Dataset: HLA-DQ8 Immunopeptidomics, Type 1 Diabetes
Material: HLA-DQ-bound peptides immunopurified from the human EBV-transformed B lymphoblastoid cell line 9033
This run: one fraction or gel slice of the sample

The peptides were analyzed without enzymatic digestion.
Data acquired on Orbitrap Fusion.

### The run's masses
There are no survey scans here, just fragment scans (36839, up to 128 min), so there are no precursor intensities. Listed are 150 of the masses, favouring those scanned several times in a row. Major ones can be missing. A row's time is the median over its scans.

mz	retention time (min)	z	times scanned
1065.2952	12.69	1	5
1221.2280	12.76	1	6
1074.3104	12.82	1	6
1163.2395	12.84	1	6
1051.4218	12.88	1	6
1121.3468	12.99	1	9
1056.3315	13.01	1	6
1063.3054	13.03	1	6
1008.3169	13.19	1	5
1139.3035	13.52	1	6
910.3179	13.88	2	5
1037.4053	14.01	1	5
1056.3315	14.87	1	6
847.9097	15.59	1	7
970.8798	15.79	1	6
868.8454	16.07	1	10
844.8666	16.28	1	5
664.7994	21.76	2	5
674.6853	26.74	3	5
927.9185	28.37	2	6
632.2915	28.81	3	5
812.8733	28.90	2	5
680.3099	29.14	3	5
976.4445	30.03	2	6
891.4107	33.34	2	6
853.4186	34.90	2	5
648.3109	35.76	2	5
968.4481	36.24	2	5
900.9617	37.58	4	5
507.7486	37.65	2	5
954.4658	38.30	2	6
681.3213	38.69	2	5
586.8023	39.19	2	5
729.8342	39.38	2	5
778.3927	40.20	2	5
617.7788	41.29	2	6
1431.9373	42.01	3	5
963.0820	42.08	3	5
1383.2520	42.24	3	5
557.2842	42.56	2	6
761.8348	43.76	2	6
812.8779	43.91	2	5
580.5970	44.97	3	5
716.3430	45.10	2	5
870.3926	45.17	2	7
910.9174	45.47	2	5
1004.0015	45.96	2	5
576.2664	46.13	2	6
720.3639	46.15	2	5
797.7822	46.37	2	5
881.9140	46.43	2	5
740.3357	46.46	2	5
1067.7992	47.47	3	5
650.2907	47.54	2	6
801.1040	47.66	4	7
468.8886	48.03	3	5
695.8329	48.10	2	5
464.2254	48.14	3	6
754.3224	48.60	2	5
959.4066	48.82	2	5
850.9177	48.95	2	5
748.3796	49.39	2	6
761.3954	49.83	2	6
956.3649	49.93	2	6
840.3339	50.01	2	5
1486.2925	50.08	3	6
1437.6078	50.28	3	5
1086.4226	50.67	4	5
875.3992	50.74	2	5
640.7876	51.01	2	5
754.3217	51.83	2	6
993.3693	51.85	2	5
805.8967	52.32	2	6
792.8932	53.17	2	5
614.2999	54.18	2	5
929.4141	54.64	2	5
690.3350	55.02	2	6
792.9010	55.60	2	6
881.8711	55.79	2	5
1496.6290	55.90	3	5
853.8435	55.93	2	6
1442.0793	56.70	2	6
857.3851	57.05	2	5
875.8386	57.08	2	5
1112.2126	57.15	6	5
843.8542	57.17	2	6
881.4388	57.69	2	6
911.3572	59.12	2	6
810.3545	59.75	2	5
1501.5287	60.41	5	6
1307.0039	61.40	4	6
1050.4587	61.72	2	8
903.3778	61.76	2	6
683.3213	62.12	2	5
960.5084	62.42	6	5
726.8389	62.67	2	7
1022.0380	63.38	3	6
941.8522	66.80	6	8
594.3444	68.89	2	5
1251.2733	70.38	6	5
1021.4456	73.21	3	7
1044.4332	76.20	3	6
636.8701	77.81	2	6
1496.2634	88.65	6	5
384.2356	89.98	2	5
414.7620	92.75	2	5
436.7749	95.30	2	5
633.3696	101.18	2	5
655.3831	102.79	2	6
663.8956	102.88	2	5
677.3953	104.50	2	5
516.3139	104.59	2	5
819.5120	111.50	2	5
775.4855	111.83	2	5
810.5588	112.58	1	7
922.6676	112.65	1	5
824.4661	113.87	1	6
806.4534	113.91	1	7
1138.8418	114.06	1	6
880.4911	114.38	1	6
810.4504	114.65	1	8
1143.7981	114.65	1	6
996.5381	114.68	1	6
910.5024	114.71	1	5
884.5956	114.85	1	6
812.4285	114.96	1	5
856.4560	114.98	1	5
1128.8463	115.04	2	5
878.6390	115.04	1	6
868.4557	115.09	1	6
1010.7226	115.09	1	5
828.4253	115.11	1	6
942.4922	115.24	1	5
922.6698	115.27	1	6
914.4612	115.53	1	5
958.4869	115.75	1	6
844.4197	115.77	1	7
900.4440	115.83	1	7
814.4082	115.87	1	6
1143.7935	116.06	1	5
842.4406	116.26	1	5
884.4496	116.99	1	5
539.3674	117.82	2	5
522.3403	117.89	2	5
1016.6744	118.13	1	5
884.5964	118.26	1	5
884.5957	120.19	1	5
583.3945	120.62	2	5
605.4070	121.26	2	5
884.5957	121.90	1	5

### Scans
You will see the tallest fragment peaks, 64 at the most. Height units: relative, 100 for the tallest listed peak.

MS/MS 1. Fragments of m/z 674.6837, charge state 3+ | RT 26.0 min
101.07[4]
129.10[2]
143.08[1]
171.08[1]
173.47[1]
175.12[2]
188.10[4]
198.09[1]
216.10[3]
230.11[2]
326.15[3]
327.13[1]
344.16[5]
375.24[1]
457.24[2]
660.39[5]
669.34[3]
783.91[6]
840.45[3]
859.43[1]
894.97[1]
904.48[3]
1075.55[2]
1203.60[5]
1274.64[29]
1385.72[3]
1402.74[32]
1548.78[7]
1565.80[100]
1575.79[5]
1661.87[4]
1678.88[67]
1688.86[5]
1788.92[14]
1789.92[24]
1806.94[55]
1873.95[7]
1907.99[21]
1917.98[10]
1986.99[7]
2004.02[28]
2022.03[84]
Best match: NTQIYKAQAQTDRESLR (confidence 99%)
From: HLA class I histocompatibility antigen, B alpha chain (HLA-B, P01889)
Peak annotations: 175.12 is y1; 375.24 is y3; 1075.55 is y9; 1203.60 is y10; 1274.64 is y11; 1402.74 is y12; 1565.80 is y13; 1678.88 is y14; 1806.94 is y15; 1907.99 is y16; 216.10 is b2; 344.16 is b3; 457.24 is b4; 859.43 is y7-NH3; 1385.72 is y12-NH3; 1548.78 is y13-NH3; 1661.87 is y14-NH3; 1788.92 is y15-H2O; 1789.92 is y15-NH3; 894.97 is y15-H2O(2+); 198.09 is b2-H2O; 326.15 is b3-H2O; 327.13 is b3-NH3; 188.10 is a2; 2022.03 is p; 230.11 is internal TQ

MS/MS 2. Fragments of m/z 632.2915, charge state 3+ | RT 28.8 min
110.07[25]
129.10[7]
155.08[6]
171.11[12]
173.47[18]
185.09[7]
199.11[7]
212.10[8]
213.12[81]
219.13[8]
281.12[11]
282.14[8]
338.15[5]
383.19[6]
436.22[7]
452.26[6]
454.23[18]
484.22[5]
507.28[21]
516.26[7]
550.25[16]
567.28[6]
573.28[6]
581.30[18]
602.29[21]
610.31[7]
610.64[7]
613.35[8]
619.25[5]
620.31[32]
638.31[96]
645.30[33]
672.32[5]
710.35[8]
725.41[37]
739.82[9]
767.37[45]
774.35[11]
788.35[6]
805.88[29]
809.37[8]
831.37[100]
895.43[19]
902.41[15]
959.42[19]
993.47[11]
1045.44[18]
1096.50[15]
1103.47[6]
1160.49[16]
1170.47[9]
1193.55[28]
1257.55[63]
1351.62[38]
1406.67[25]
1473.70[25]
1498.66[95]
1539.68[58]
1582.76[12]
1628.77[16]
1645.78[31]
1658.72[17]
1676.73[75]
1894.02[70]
Best match: PSPPSTAPGGSGAGEERM[Oxidation]PP (confidence 99%)
From: Interleukin-2 receptor subunit beta (IL2RB, P14784)
Peak annotations: 213.12 is y2; 516.26 is y4; 645.30 is y5; 774.35 is y6; 831.37 is y7; 902.41 is y8; 959.42 is y9; 1103.47 is y11; 1160.49 is y12; 1257.55 is y13; 185.09 is b2; 282.14 is b3; 567.28 is b6; 638.31 is b7; 993.47 is b12; 452.26 is y4-CH4SO; 581.30 is y5-CH4SO; 710.35 is y6-CH4SO; 767.37 is y7-CH4SO; 895.43 is y9-CH4SO; 1096.50 is y12-CH4SO; 1193.55 is y13-CH4SO; 1498.66 is y16-H2O; 620.31 is b7-H2O; 155.08 is internal PG; 212.10 is internal PGG; 383.19 is internal PPST; 454.23 is internal PPSTA

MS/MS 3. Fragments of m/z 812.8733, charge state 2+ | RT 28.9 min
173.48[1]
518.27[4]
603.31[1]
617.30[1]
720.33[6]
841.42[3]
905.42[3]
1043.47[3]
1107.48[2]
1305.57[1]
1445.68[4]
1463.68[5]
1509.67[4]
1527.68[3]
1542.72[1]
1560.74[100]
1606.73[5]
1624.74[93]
Best match: VRFDSDAASQRM[Oxidation]EP (confidence 90%)
From: HLA class I histocompatibility antigen, A alpha chain (HLA-A, P04439)
Peak annotations: 905.42 is y8; 1107.48 is y10; 518.27 is b4; 720.33 is b6; 617.30 is b11(2+); 1509.67 is b13; 841.42 is y8-CH4SO; 1043.47 is y10-CH4SO; 1305.57 is y12-CH4SO; 1445.68 is b13-CH4SO; 1624.74 is p

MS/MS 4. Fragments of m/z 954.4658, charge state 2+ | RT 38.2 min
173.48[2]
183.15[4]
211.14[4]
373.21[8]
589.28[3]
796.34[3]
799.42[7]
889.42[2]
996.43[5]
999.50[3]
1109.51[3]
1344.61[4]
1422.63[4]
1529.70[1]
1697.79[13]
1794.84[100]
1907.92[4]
Best match: IPPAGQTEDAEPISEPEK (confidence 90%)
From: Hypoxia up-regulated protein 1 (HYOU1, Q9Y4L1)
Peak annotations: 373.21 is y3; 589.28 is y5; 799.42 is y7; 999.50 is y9; 1344.61 is y12; 1529.70 is y14; 1697.79 is y16; 1794.84 is y17; 211.14 is b2; 1109.51 is b11; 889.42 is y17-NH3(2+); 183.15 is a2; 1907.92 is p

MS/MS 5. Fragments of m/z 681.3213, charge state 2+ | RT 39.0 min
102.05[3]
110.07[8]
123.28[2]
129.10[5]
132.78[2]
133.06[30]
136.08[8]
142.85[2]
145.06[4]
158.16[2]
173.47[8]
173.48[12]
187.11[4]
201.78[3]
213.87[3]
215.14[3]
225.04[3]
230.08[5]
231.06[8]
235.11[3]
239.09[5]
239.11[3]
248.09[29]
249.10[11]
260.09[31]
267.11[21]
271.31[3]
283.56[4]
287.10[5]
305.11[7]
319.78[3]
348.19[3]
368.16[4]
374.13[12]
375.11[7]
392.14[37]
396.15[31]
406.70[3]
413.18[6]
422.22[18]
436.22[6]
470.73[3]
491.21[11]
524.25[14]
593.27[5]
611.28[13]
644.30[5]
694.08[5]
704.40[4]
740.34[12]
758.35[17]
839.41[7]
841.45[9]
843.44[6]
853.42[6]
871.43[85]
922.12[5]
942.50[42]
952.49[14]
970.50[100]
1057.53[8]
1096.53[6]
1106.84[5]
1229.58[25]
Best match: [Acetyl]-SHEKSFLVSGDN (confidence 99%)
From: Protein lifeguard 1 (GRINA, Q7Z429)
Peak annotations: 133.06 is y1; 248.09 is y2; 305.11 is y3; 392.14 is y4; 491.21 is y5; 267.11 is b2; 396.15 is b3; 524.25 is b4; 611.28 is b5; 758.35 is b6; 871.43 is b7; 436.22 is b7(2+); 970.50 is b8; 1057.53 is b9; 1229.58 is b11; 230.08 is y2-H2O; 231.06 is y2-NH3; 287.10 is y3-H2O; 374.13 is y4-H2O; 375.11 is y4-NH3; 249.10 is b2-H2O; 593.27 is b5-H2O; 740.34 is b6-H2O; 853.42 is b7-H2O; 952.49 is b8-H2O; 1096.53 is b10-H2O; 102.05 is a1; 239.11 is a2; 368.16 is a3; 843.44 is a7; 942.50 is a8; 145.06 is internal SG; 187.11 is internal VS; 235.11 is internal SF; 260.09 is internal SGD; 348.19 is internal SFL; 110.07 is immonium H

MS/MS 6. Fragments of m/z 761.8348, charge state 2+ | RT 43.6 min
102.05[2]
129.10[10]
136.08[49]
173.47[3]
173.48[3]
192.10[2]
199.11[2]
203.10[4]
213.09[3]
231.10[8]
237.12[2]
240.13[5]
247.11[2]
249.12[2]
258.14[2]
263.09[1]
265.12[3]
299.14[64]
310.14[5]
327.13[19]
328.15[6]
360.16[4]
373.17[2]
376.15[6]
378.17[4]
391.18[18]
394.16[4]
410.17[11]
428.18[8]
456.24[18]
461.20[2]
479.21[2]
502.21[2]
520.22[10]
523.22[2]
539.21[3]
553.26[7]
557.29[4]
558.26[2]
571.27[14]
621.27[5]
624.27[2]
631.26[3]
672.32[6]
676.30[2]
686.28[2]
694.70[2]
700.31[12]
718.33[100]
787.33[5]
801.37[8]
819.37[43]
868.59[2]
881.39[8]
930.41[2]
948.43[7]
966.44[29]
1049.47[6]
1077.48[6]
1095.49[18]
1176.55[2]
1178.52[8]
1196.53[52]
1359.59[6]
Best match: YYTEFTPTEKDE (confidence 99%)
From: Beta-2-microglobulin (B2M, P61769)
Peak annotations: 263.09 is y2; 391.18 is y3; 520.22 is y4; 621.27 is y5; 718.33 is y6; 819.37 is y7; 966.44 is y8; 1095.49 is y9; 1196.53 is y10; 1359.59 is y11; 327.13 is b2; 428.18 is b3; 373.17 is y3-H2O; 502.21 is y4-H2O; 700.31 is y6-H2O; 801.37 is y7-H2O; 948.43 is y8-H2O; 1077.48 is y9-H2O; 1178.52 is y10-H2O; 410.17 is b3-H2O; 539.21 is b4-H2O; 686.28 is b5-H2O; 787.33 is b6-H2O; 299.14 is a2; 199.11 is internal TP; 203.10 is internal TE-CO; 213.09 is internal TE-H2O; 231.10 is internal TE; 237.12 is internal YT-CO; 240.13 is internal EK-H2O; 247.11 is internal YT-H2O; 249.12 is internal FT; 258.14 is internal EK; 265.12 is internal YT; 310.14 is internal PTE-H2O; 328.15 is internal PTE; 360.16 is internal TEF-H2O; 376.15 is internal YTE-H2O; 378.17 is internal TEF; 394.16 is internal YTE; 456.24 is internal PTEK; 479.21 is internal TEFT; 571.27 is internal PTEKD; 102.05 is immonium E; 136.08 is immonium Y

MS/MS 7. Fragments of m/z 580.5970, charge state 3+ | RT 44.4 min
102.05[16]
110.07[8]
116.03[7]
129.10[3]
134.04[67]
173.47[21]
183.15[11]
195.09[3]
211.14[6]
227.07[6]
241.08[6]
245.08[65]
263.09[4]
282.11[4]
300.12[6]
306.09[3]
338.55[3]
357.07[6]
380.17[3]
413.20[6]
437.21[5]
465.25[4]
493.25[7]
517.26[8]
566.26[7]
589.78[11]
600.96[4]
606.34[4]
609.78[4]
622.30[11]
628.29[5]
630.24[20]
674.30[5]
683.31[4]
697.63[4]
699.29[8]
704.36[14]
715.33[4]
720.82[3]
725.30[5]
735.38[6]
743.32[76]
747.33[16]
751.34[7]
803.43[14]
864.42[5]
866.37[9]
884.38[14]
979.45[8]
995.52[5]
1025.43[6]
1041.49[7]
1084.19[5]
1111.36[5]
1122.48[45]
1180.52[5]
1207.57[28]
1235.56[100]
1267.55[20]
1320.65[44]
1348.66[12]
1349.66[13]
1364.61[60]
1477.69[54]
Best match: LPSDSQDLGQHGLEED (confidence 99%)
From: Serglycin (SRGN, P10124)
Peak annotations: 134.04 is y1; 263.09 is y2; 699.29 is y6; 884.38 is y8; 211.14 is b2; 413.20 is b4; 628.29 is b6; 743.32 is b7; 1041.49 is b10; 589.78 is b11(2+); 1235.56 is b12; 1348.66 is b13; 1477.69 is b14; 116.03 is y1-H2O; 245.08 is y2-H2O; 866.37 is y8-H2O; 979.45 is y9-H2O; 183.15 is a2; 715.33 is a7; 1207.57 is a12; 1320.65 is a13; 195.09 is internal HG; 282.11 is internal PSD-H2O; 300.12 is internal PSD; 380.17 is internal GQHG; 437.21 is internal HGLE; 630.24 is internal PSDSQD; 102.05 is immonium E; 110.07 is immonium H; 1349.66 is b13+i

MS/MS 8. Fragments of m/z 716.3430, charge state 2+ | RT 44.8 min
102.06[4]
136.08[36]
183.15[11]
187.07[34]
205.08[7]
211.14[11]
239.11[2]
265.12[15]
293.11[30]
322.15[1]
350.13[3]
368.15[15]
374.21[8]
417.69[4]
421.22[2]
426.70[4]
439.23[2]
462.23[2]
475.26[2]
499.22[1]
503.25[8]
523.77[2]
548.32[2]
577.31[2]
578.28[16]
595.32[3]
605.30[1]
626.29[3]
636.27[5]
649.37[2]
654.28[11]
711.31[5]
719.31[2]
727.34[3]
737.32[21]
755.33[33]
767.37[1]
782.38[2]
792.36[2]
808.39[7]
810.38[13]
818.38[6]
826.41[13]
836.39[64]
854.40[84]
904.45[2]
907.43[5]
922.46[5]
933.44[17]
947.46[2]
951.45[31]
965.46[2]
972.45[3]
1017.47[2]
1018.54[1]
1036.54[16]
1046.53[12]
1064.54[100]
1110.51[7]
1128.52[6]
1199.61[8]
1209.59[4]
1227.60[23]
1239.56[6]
Best match: SGDGVTHTVPIYEG (confidence 90%)
From: Actin, cytoplasmic 1 (ACTB, P60709) (or a close relative)
Peak annotations: 205.08 is y2; 368.15 is y3; 578.28 is y5; 654.28 is b7; 755.33 is b8; 854.40 is b9; 951.45 is b10; 1064.54 is b11; 1227.60 is b12; 187.07 is y2-H2O; 350.13 is y3-H2O; 499.22 is b6-H2O; 636.27 is b7-H2O; 737.32 is b8-H2O; 836.39 is b9-H2O; 933.44 is b10-H2O; 1046.53 is b11-H2O; 523.77 is b11-H2O(2+); 1209.59 is b12-H2O; 605.30 is b12-H2O(2+); 626.29 is a7; 727.34 is a8; 826.41 is a9; 1036.54 is a11; 1199.61 is a12; 183.15 is internal PI-CO; 211.14 is internal PI; 239.11 is internal TH; 265.12 is internal YE-CO; 293.11 is internal YE; 374.21 is internal PIY; 439.23 is internal VTHT; 503.25 is internal PIYE; 102.06 is immonium E; 136.08 is immonium Y

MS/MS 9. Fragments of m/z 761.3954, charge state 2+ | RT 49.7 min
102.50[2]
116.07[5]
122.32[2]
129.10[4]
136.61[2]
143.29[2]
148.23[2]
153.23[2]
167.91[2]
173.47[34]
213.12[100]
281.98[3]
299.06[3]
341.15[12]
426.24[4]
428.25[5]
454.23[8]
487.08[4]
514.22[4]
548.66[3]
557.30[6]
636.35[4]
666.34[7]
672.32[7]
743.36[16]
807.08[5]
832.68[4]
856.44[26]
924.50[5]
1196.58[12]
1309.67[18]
Best match: AEVEKDAIPENLPP (confidence 98%)
From: Albumin (ALB, P02769, Bos taurus), a common contaminant
Peak annotations: 116.07 is y1; 213.12 is y2; 666.34 is y6; 557.30 is b5; 672.32 is b6; 743.36 is b7; 856.44 is b8; 1196.58 is b11; 1309.67 is b12; 341.15 is internal PEN; 428.25 is internal KDAI; 454.23 is internal IPEN

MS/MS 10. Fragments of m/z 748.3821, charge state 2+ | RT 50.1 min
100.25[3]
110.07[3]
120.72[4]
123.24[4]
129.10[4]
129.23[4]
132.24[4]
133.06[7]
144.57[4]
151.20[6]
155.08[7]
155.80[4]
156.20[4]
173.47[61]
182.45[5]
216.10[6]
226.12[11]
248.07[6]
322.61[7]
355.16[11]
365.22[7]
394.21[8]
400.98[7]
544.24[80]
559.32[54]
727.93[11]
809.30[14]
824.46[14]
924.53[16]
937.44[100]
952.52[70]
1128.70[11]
Best match: GPPPPLPPAQPGAEGGG (confidence 90%)
From: ATPase family AAA domain-containing protein 3A (ATAD3A, Q9NVI7) (or a close relative)
Peak annotations: 133.06 is y2; 544.24 is y7; 937.44 is y11; 155.08 is b2; 559.32 is b6; 824.46 is b9; 952.52 is b10; 924.53 is a10; 226.12 is internal QP; 355.16 is internal PGAE; 394.21 is internal PPAQ

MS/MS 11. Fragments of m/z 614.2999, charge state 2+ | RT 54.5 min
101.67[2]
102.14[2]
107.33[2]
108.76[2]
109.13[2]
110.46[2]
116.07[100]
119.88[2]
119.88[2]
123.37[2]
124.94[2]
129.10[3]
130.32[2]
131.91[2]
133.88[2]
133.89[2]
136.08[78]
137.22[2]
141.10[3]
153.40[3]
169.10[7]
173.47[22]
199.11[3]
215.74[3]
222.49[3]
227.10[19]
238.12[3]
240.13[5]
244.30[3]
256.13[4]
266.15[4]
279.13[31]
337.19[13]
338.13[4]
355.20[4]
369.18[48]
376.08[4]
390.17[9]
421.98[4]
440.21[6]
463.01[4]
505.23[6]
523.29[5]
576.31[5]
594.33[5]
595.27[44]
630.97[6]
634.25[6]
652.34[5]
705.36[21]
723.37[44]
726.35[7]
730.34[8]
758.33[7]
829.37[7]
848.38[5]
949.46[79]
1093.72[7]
Best match: APSVPAAEPEYP (confidence 99%)
From: Adenylate kinase 2, mitochondrial (AK2, P54819)
Peak annotations: 116.07 is y1; 279.13 is y2; 505.23 is y4; 169.10 is b2; 256.13 is b3; 355.20 is b4; 523.29 is b6; 594.33 is b7; 723.37 is b8; 949.46 is b10; 390.17 is y3-H2O; 758.33 is y7-H2O; 238.12 is b3-H2O; 337.19 is b4-H2O; 576.31 is b7-H2O; 705.36 is b8-H2O; 141.10 is a2; 199.11 is internal EP-CO; 227.10 is internal EP; 240.13 is internal PAA; 369.18 is internal PAAE; 595.27 is internal PAAEPE; 136.08 is immonium Y

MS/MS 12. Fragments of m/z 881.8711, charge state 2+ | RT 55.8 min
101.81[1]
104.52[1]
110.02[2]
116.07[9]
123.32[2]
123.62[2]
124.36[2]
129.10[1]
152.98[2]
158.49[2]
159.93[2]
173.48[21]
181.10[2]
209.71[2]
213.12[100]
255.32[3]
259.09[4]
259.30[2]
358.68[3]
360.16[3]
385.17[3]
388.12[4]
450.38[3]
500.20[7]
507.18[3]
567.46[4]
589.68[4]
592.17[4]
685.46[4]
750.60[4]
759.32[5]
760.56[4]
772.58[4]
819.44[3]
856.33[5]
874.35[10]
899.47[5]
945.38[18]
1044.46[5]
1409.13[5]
Best match: DPTADDTSAAVTEEM[Oxidation]PP (confidence 99%)
From: Heat shock protein HSP 90-alpha (HSP90AA1, P07900) (or a close relative)
Peak annotations: 116.07 is y1; 213.12 is y2; 360.16 is y3; 385.17 is b4; 500.20 is b5; 874.35 is b9; 945.38 is b10; 1044.46 is b11; 856.33 is b9-H2O; 259.09 is internal EE; 507.18 is internal TEEM[Oxidation]

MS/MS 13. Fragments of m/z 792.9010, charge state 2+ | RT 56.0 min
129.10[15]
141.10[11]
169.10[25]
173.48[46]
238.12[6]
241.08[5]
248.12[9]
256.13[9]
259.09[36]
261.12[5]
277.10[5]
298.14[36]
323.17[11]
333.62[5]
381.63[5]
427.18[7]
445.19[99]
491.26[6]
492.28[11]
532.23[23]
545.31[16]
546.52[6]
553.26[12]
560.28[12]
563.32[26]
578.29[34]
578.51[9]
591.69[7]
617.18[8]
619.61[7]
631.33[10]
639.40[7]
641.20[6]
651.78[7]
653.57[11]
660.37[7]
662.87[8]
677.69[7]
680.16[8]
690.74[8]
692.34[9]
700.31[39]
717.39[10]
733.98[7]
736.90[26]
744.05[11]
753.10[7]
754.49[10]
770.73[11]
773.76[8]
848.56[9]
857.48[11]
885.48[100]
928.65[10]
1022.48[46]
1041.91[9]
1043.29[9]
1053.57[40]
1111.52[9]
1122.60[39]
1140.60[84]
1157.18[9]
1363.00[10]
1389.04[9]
Best match: APPPLSPPQPASPAEE (confidence 90%)
From: Glucosidase 2 subunit beta (PRKCSH, P14314)
Peak annotations: 277.10 is y2; 445.19 is y4; 532.23 is y5; 700.31 is y7; 1022.48 is y10; 169.10 is b2; 563.32 is b6; 660.37 is b7; 885.48 is b9; 1053.57 is b11; 1140.60 is b12; 259.09 is y2-H2O; 427.18 is y4-H2O; 545.31 is b6-H2O; 1122.60 is b12-H2O; 141.10 is a2; 238.12 is internal PAS-H2O; 256.13 is internal PAS; 298.14 is internal PAE; 323.17 is internal PPQ; 491.26 is internal PPQPA; 492.28 is internal PPPLS; 553.26 is internal PASPAE; 578.29 is internal PPQPAS

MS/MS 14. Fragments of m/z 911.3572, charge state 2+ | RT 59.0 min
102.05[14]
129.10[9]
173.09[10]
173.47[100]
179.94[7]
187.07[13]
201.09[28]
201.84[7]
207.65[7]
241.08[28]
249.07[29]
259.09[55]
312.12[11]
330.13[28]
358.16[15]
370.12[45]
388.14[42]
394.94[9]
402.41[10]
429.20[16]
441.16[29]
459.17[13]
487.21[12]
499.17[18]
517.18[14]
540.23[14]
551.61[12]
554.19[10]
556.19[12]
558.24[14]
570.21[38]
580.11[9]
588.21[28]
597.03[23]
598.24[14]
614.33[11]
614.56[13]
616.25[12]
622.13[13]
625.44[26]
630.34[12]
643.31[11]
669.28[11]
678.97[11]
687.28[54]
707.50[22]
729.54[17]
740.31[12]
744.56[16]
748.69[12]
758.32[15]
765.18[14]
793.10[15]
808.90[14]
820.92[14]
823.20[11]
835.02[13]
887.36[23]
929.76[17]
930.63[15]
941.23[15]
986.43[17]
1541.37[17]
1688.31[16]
Best match: AEEEEVAEVEEEEADD (confidence 99%)
From: Amyloid-beta precursor protein (APP, P05067)
Peak annotations: 249.07 is y2; 201.09 is b2; 330.13 is b3; 459.17 is b4; 588.21 is b5; 687.28 is b6; 758.32 is b7; 887.36 is b8; 986.43 is b9; 312.12 is b3-H2O; 441.16 is b4-H2O; 570.21 is b5-H2O; 669.28 is b6-H2O; 740.31 is b7-H2O; 173.09 is a2; 358.16 is internal EEV; 370.12 is internal EEE-H2O; 388.14 is internal EEE; 429.20 is internal EEVA; 487.21 is internal EEEV; 517.18 is internal EEEE; 102.05 is immonium E

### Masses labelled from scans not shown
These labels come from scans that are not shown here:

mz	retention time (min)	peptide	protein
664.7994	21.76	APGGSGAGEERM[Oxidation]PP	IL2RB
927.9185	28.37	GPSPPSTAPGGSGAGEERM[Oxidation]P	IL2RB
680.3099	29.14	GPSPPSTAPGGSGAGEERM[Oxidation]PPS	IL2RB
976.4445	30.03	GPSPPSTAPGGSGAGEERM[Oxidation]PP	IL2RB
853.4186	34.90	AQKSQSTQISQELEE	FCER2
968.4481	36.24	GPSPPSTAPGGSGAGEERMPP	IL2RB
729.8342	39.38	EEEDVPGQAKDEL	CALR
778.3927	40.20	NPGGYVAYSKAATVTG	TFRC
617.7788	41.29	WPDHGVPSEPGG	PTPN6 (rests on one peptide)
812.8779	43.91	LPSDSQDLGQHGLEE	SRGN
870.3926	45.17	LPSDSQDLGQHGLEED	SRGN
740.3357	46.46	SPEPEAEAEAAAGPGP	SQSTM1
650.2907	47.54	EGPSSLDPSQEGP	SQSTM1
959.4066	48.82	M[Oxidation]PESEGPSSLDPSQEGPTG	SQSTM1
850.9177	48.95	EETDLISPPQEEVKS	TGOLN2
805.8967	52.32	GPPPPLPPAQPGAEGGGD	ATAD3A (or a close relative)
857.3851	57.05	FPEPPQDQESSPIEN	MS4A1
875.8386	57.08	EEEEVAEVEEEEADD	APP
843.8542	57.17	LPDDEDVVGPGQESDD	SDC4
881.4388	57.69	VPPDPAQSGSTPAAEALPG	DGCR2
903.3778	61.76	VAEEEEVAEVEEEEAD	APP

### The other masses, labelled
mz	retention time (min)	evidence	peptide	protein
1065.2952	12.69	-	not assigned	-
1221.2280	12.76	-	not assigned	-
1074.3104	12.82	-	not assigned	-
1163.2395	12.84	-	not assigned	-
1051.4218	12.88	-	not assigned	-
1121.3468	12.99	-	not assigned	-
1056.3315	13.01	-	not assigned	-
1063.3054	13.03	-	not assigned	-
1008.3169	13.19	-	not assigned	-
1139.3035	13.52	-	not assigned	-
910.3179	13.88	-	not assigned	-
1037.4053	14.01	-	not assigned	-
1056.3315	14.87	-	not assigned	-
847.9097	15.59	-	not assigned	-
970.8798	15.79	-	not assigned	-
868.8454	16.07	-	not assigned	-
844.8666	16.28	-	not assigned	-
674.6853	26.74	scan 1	NTQIYKAQAQTDRESLR	HLA-B
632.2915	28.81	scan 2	PSPPSTAPGGSGAGEERM[Oxidation]PP	IL2RB
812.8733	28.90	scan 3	VRFDSDAASQRM[Oxidation]EP	HLA-A
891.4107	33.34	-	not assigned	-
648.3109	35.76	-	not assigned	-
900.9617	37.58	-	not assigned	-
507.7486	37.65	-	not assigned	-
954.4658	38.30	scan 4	IPPAGQTEDAEPISEPEK	HYOU1
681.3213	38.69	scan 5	[Acetyl]-SHEKSFLVSGDN	GRINA
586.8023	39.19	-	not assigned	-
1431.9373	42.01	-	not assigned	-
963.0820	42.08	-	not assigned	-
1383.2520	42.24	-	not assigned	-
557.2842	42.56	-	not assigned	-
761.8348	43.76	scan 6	YYTEFTPTEKDE	B2M
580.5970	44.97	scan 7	LPSDSQDLGQHGLEED	SRGN
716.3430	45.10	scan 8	SGDGVTHTVPIYEG	ACTB (or a close relative)
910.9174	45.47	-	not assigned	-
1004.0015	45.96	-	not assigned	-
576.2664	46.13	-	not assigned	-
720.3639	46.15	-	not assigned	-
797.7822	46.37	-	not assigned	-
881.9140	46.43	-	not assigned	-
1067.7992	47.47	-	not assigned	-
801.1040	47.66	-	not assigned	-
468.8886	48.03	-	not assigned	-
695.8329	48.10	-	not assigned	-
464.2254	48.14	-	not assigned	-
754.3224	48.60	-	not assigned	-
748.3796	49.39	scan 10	GPPPPLPPAQPGAEGGG	ATAD3A (or a close relative)
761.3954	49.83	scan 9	AEVEKDAIPENLPP	ALB of Bos taurus, a contaminant
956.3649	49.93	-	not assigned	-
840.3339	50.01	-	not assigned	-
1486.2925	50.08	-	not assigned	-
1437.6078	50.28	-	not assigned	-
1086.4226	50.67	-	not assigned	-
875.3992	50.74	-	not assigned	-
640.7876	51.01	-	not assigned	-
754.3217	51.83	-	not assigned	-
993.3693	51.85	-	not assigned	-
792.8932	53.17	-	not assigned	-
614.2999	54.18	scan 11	APSVPAAEPEYP	AK2
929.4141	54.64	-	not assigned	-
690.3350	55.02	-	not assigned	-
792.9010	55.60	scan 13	APPPLSPPQPASPAEE	PRKCSH
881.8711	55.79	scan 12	DPTADDTSAAVTEEM[Oxidation]PP	HSP90AA1 (or a close relative)
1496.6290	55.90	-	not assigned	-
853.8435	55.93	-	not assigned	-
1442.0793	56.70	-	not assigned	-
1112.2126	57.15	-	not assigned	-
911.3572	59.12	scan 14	AEEEEVAEVEEEEADD	APP
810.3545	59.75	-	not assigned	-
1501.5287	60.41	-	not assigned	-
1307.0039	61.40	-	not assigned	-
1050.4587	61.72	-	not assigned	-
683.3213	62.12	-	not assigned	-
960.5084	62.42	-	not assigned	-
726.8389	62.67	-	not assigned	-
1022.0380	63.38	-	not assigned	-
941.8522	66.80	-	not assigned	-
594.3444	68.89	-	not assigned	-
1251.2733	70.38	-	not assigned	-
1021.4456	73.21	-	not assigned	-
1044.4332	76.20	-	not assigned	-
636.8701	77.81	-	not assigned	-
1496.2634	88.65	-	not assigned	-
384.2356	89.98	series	probably a PEG-type polymer or detergent, in a series with steps of C2H4O	-
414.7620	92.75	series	probably a PEG-type polymer or detergent, in a series with steps of C2H4O	-
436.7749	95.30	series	probably a PEG-type polymer or detergent, in a series with steps of C2H4O	-
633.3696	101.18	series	probably a PEG-type polymer or detergent, in a series with steps of C2H4O	-
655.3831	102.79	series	probably a PEG-type polymer or detergent, in a series with steps of C2H4O	-
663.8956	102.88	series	probably a PEG-type polymer or detergent, in a series with steps of C2H4O	-
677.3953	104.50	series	probably a PEG-type polymer or detergent, in a series with steps of C2H4O	-
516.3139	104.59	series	probably a PEG-type polymer or detergent, in a series with steps of C2H4O	-
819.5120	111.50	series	probably a PEG-type polymer or detergent, in a series with steps of C2H4O	-
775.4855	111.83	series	probably a PEG-type polymer or detergent, in a series with steps of C2H4O	-
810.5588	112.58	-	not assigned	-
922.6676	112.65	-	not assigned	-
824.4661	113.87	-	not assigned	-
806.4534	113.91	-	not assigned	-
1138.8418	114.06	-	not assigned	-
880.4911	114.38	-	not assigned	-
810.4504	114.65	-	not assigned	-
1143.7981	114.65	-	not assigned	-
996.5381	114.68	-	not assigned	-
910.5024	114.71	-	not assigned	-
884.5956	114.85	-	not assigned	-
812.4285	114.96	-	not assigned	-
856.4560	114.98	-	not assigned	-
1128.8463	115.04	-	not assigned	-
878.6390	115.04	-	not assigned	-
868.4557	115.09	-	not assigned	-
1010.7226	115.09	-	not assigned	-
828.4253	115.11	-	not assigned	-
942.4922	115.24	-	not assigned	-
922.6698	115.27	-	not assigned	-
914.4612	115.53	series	probably a PEG-type polymer or detergent, in a series with steps of C2H4O	-
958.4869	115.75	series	probably a PEG-type polymer or detergent, in a series with steps of C2H4O	-
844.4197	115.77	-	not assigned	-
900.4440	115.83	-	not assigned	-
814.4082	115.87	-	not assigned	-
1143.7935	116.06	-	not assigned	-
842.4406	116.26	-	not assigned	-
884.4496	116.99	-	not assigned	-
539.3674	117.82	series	probably a PEG-type polymer or detergent, in a series with steps of C2H4O	-
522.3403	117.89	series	probably a PEG-type polymer or detergent, in a series with steps of C2H4O	-
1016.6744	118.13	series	probably a PEG-type polymer or detergent, in a series with steps of C2H4O	-
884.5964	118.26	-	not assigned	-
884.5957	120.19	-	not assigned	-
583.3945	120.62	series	probably a PEG-type polymer or detergent, in a series with steps of C2H4O	-
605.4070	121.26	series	probably a PEG-type polymer or detergent, in a series with steps of C2H4O	-
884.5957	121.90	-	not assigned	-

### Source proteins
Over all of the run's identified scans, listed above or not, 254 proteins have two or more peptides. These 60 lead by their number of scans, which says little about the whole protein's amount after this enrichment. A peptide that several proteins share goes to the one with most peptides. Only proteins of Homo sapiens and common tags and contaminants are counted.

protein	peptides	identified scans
HLA class I histocompatibility antigen, B alpha chain (HLA-B, P01889)	62	153
Bone marrow stromal antigen 2 (BST2, Q10589)	21	110
HLA class I histocompatibility antigen, A alpha chain (HLA-A, P04439)	30	95
Interleukin-2 receptor subunit beta (IL2RB, P14784)	9	76
HLA class I histocompatibility antigen, C alpha chain (HLA-C, P10321)	23	71
Transferrin receptor protein 1 (TFRC, P02786)	21	61
Amyloid-beta precursor protein (APP, P05067)	25	52
Actin, cytoplasmic 1 (ACTB, P60709) (or a close relative)	18	49
TNFAIP3-interacting protein 1 (TNIP1, Q15025)	23	46
Sequestosome-1 (SQSTM1, Q13501)	19	45
Low affinity immunoglobulin epsilon Fc receptor (FCER2, P06734)	22	38
WW domain-binding protein 2 (WBP2, Q969T9)	16	35
Serglycin (SRGN, P10124)	12	33
HLA class II histocompatibility antigen gamma chain (CD74, P04233)	14	32
Apolipoprotein B-100 (APOB, P04114)	9	32
Trans-Golgi network integral membrane protein 2 (TGOLN2, O43493)	14	31
Serotransferrin (TF, Q29443, Bos taurus), a common contaminant	22	30
Syntenin-1 (SDCBP, O00560)	8	30
Sortilin-related receptor (SORL1, Q92673)	13	28
Immunoglobulin lambda variable 4-69 (IGLV4-69, A0A075B6H9)	11	27
Cathepsin Z (CTSZ, Q9UBR2)	10	25
Syndecan-4 (SDC4, P31431)	9	24
L-amino-acid oxidase (IL4I1, Q96RQ9)	9	23
Tax1-binding protein 1 (TAX1BP1, Q86VP1)	14	20
Calmodulin-1 (CALM1, P0DP23)	11	20
Thymosin beta-4 (TMSB4X, P62328)	9	20
Tumor necrosis factor receptor superfamily member 10B (TNFRSF10B, O14763)	7	20
Sodium/potassium-transporting ATPase subunit alpha-1 (ATP1A1, P05023)	11	17
Alpha-2-HS-glycoprotein (AHSG, P12763, Bos taurus), a common contaminant	10	16
B-lymphocyte antigen CD19 (CD19, P15391)	9	16
Glucosidase 2 subunit beta (PRKCSH, P14314)	5	16
Hemoglobin subunit alpha (HBA, P01966, Bos taurus), a common contaminant	9	15
Synaptic vesicle glycoprotein 2A (SV2A, Q7L0J3)	9	14
Immunoglobulin G-binding protein A (spa, P38507, Staphylococcus aureus), a common contaminant	6	14
Calreticulin (CALR, P27797)	4	14
Cation-independent mannose-6-phosphate receptor (IGF2R, P11717)	10	13
HLA class II histocompatibility antigen, DQ beta 1 chain (HLA-DQB1, P01920)	10	13
Amino acid transporter heavy chain SLC3A2 (SLC3A2, P08195)	8	13
Intercellular adhesion molecule 1 (ICAM1, P05362)	8	13
Disintegrin and metalloproteinase domain-containing protein 10 (ADAM10, O14672)	7	13
Signaling lymphocytic activation molecule (SLAMF1, Q13291)	6	13
HLA class II histocompatibility antigen, DR alpha chain (HLA-DRA, P01903)	6	13
Flotillin-2 (FLOT2, Q14254)	6	13
Albumin (ALB, P02769, Bos taurus), a common contaminant	6	13
Hypoxia up-regulated protein 1 (HYOU1, Q9Y4L1)	5	13
Integral membrane protein DGCR2/IDD (DGCR2, P98153)	4	13
Cystatin-C (CST3, P01034)	3	13
Alpha-1-antiproteinase (SERPINA1, P34955, Bos taurus), a common contaminant	10	12
Glyceraldehyde-3-phosphate dehydrogenase (GAPDH, P04406)	9	12
Heat shock cognate 71 kDa protein (HSPA8, P11142)	7	12
CD48 antigen (CD48, P09326)	6	12
B-lymphocyte antigen CD20 (MS4A1, P11836)	5	12
Endoplasmin (HSP90B1, P14625)	10	11
Calnexin (CANX, P27824)	8	11
Neutral amino acid transporter A (SLC1A4, P43007)	8	11
SLP adapter and CSK-interacting membrane protein (SCIMP, Q6UWF3)	7	11
Nicastrin (NCSTN, Q92542)	6	11
Beta-2-microglobulin (B2M, P61769)	5	11
Lysosomal-associated transmembrane protein 5 (LAPTM5, Q13571)	3	11
ATPase family AAA domain-containing protein 3A (ATAD3A, Q9NVI7) (or a close relative)	2	11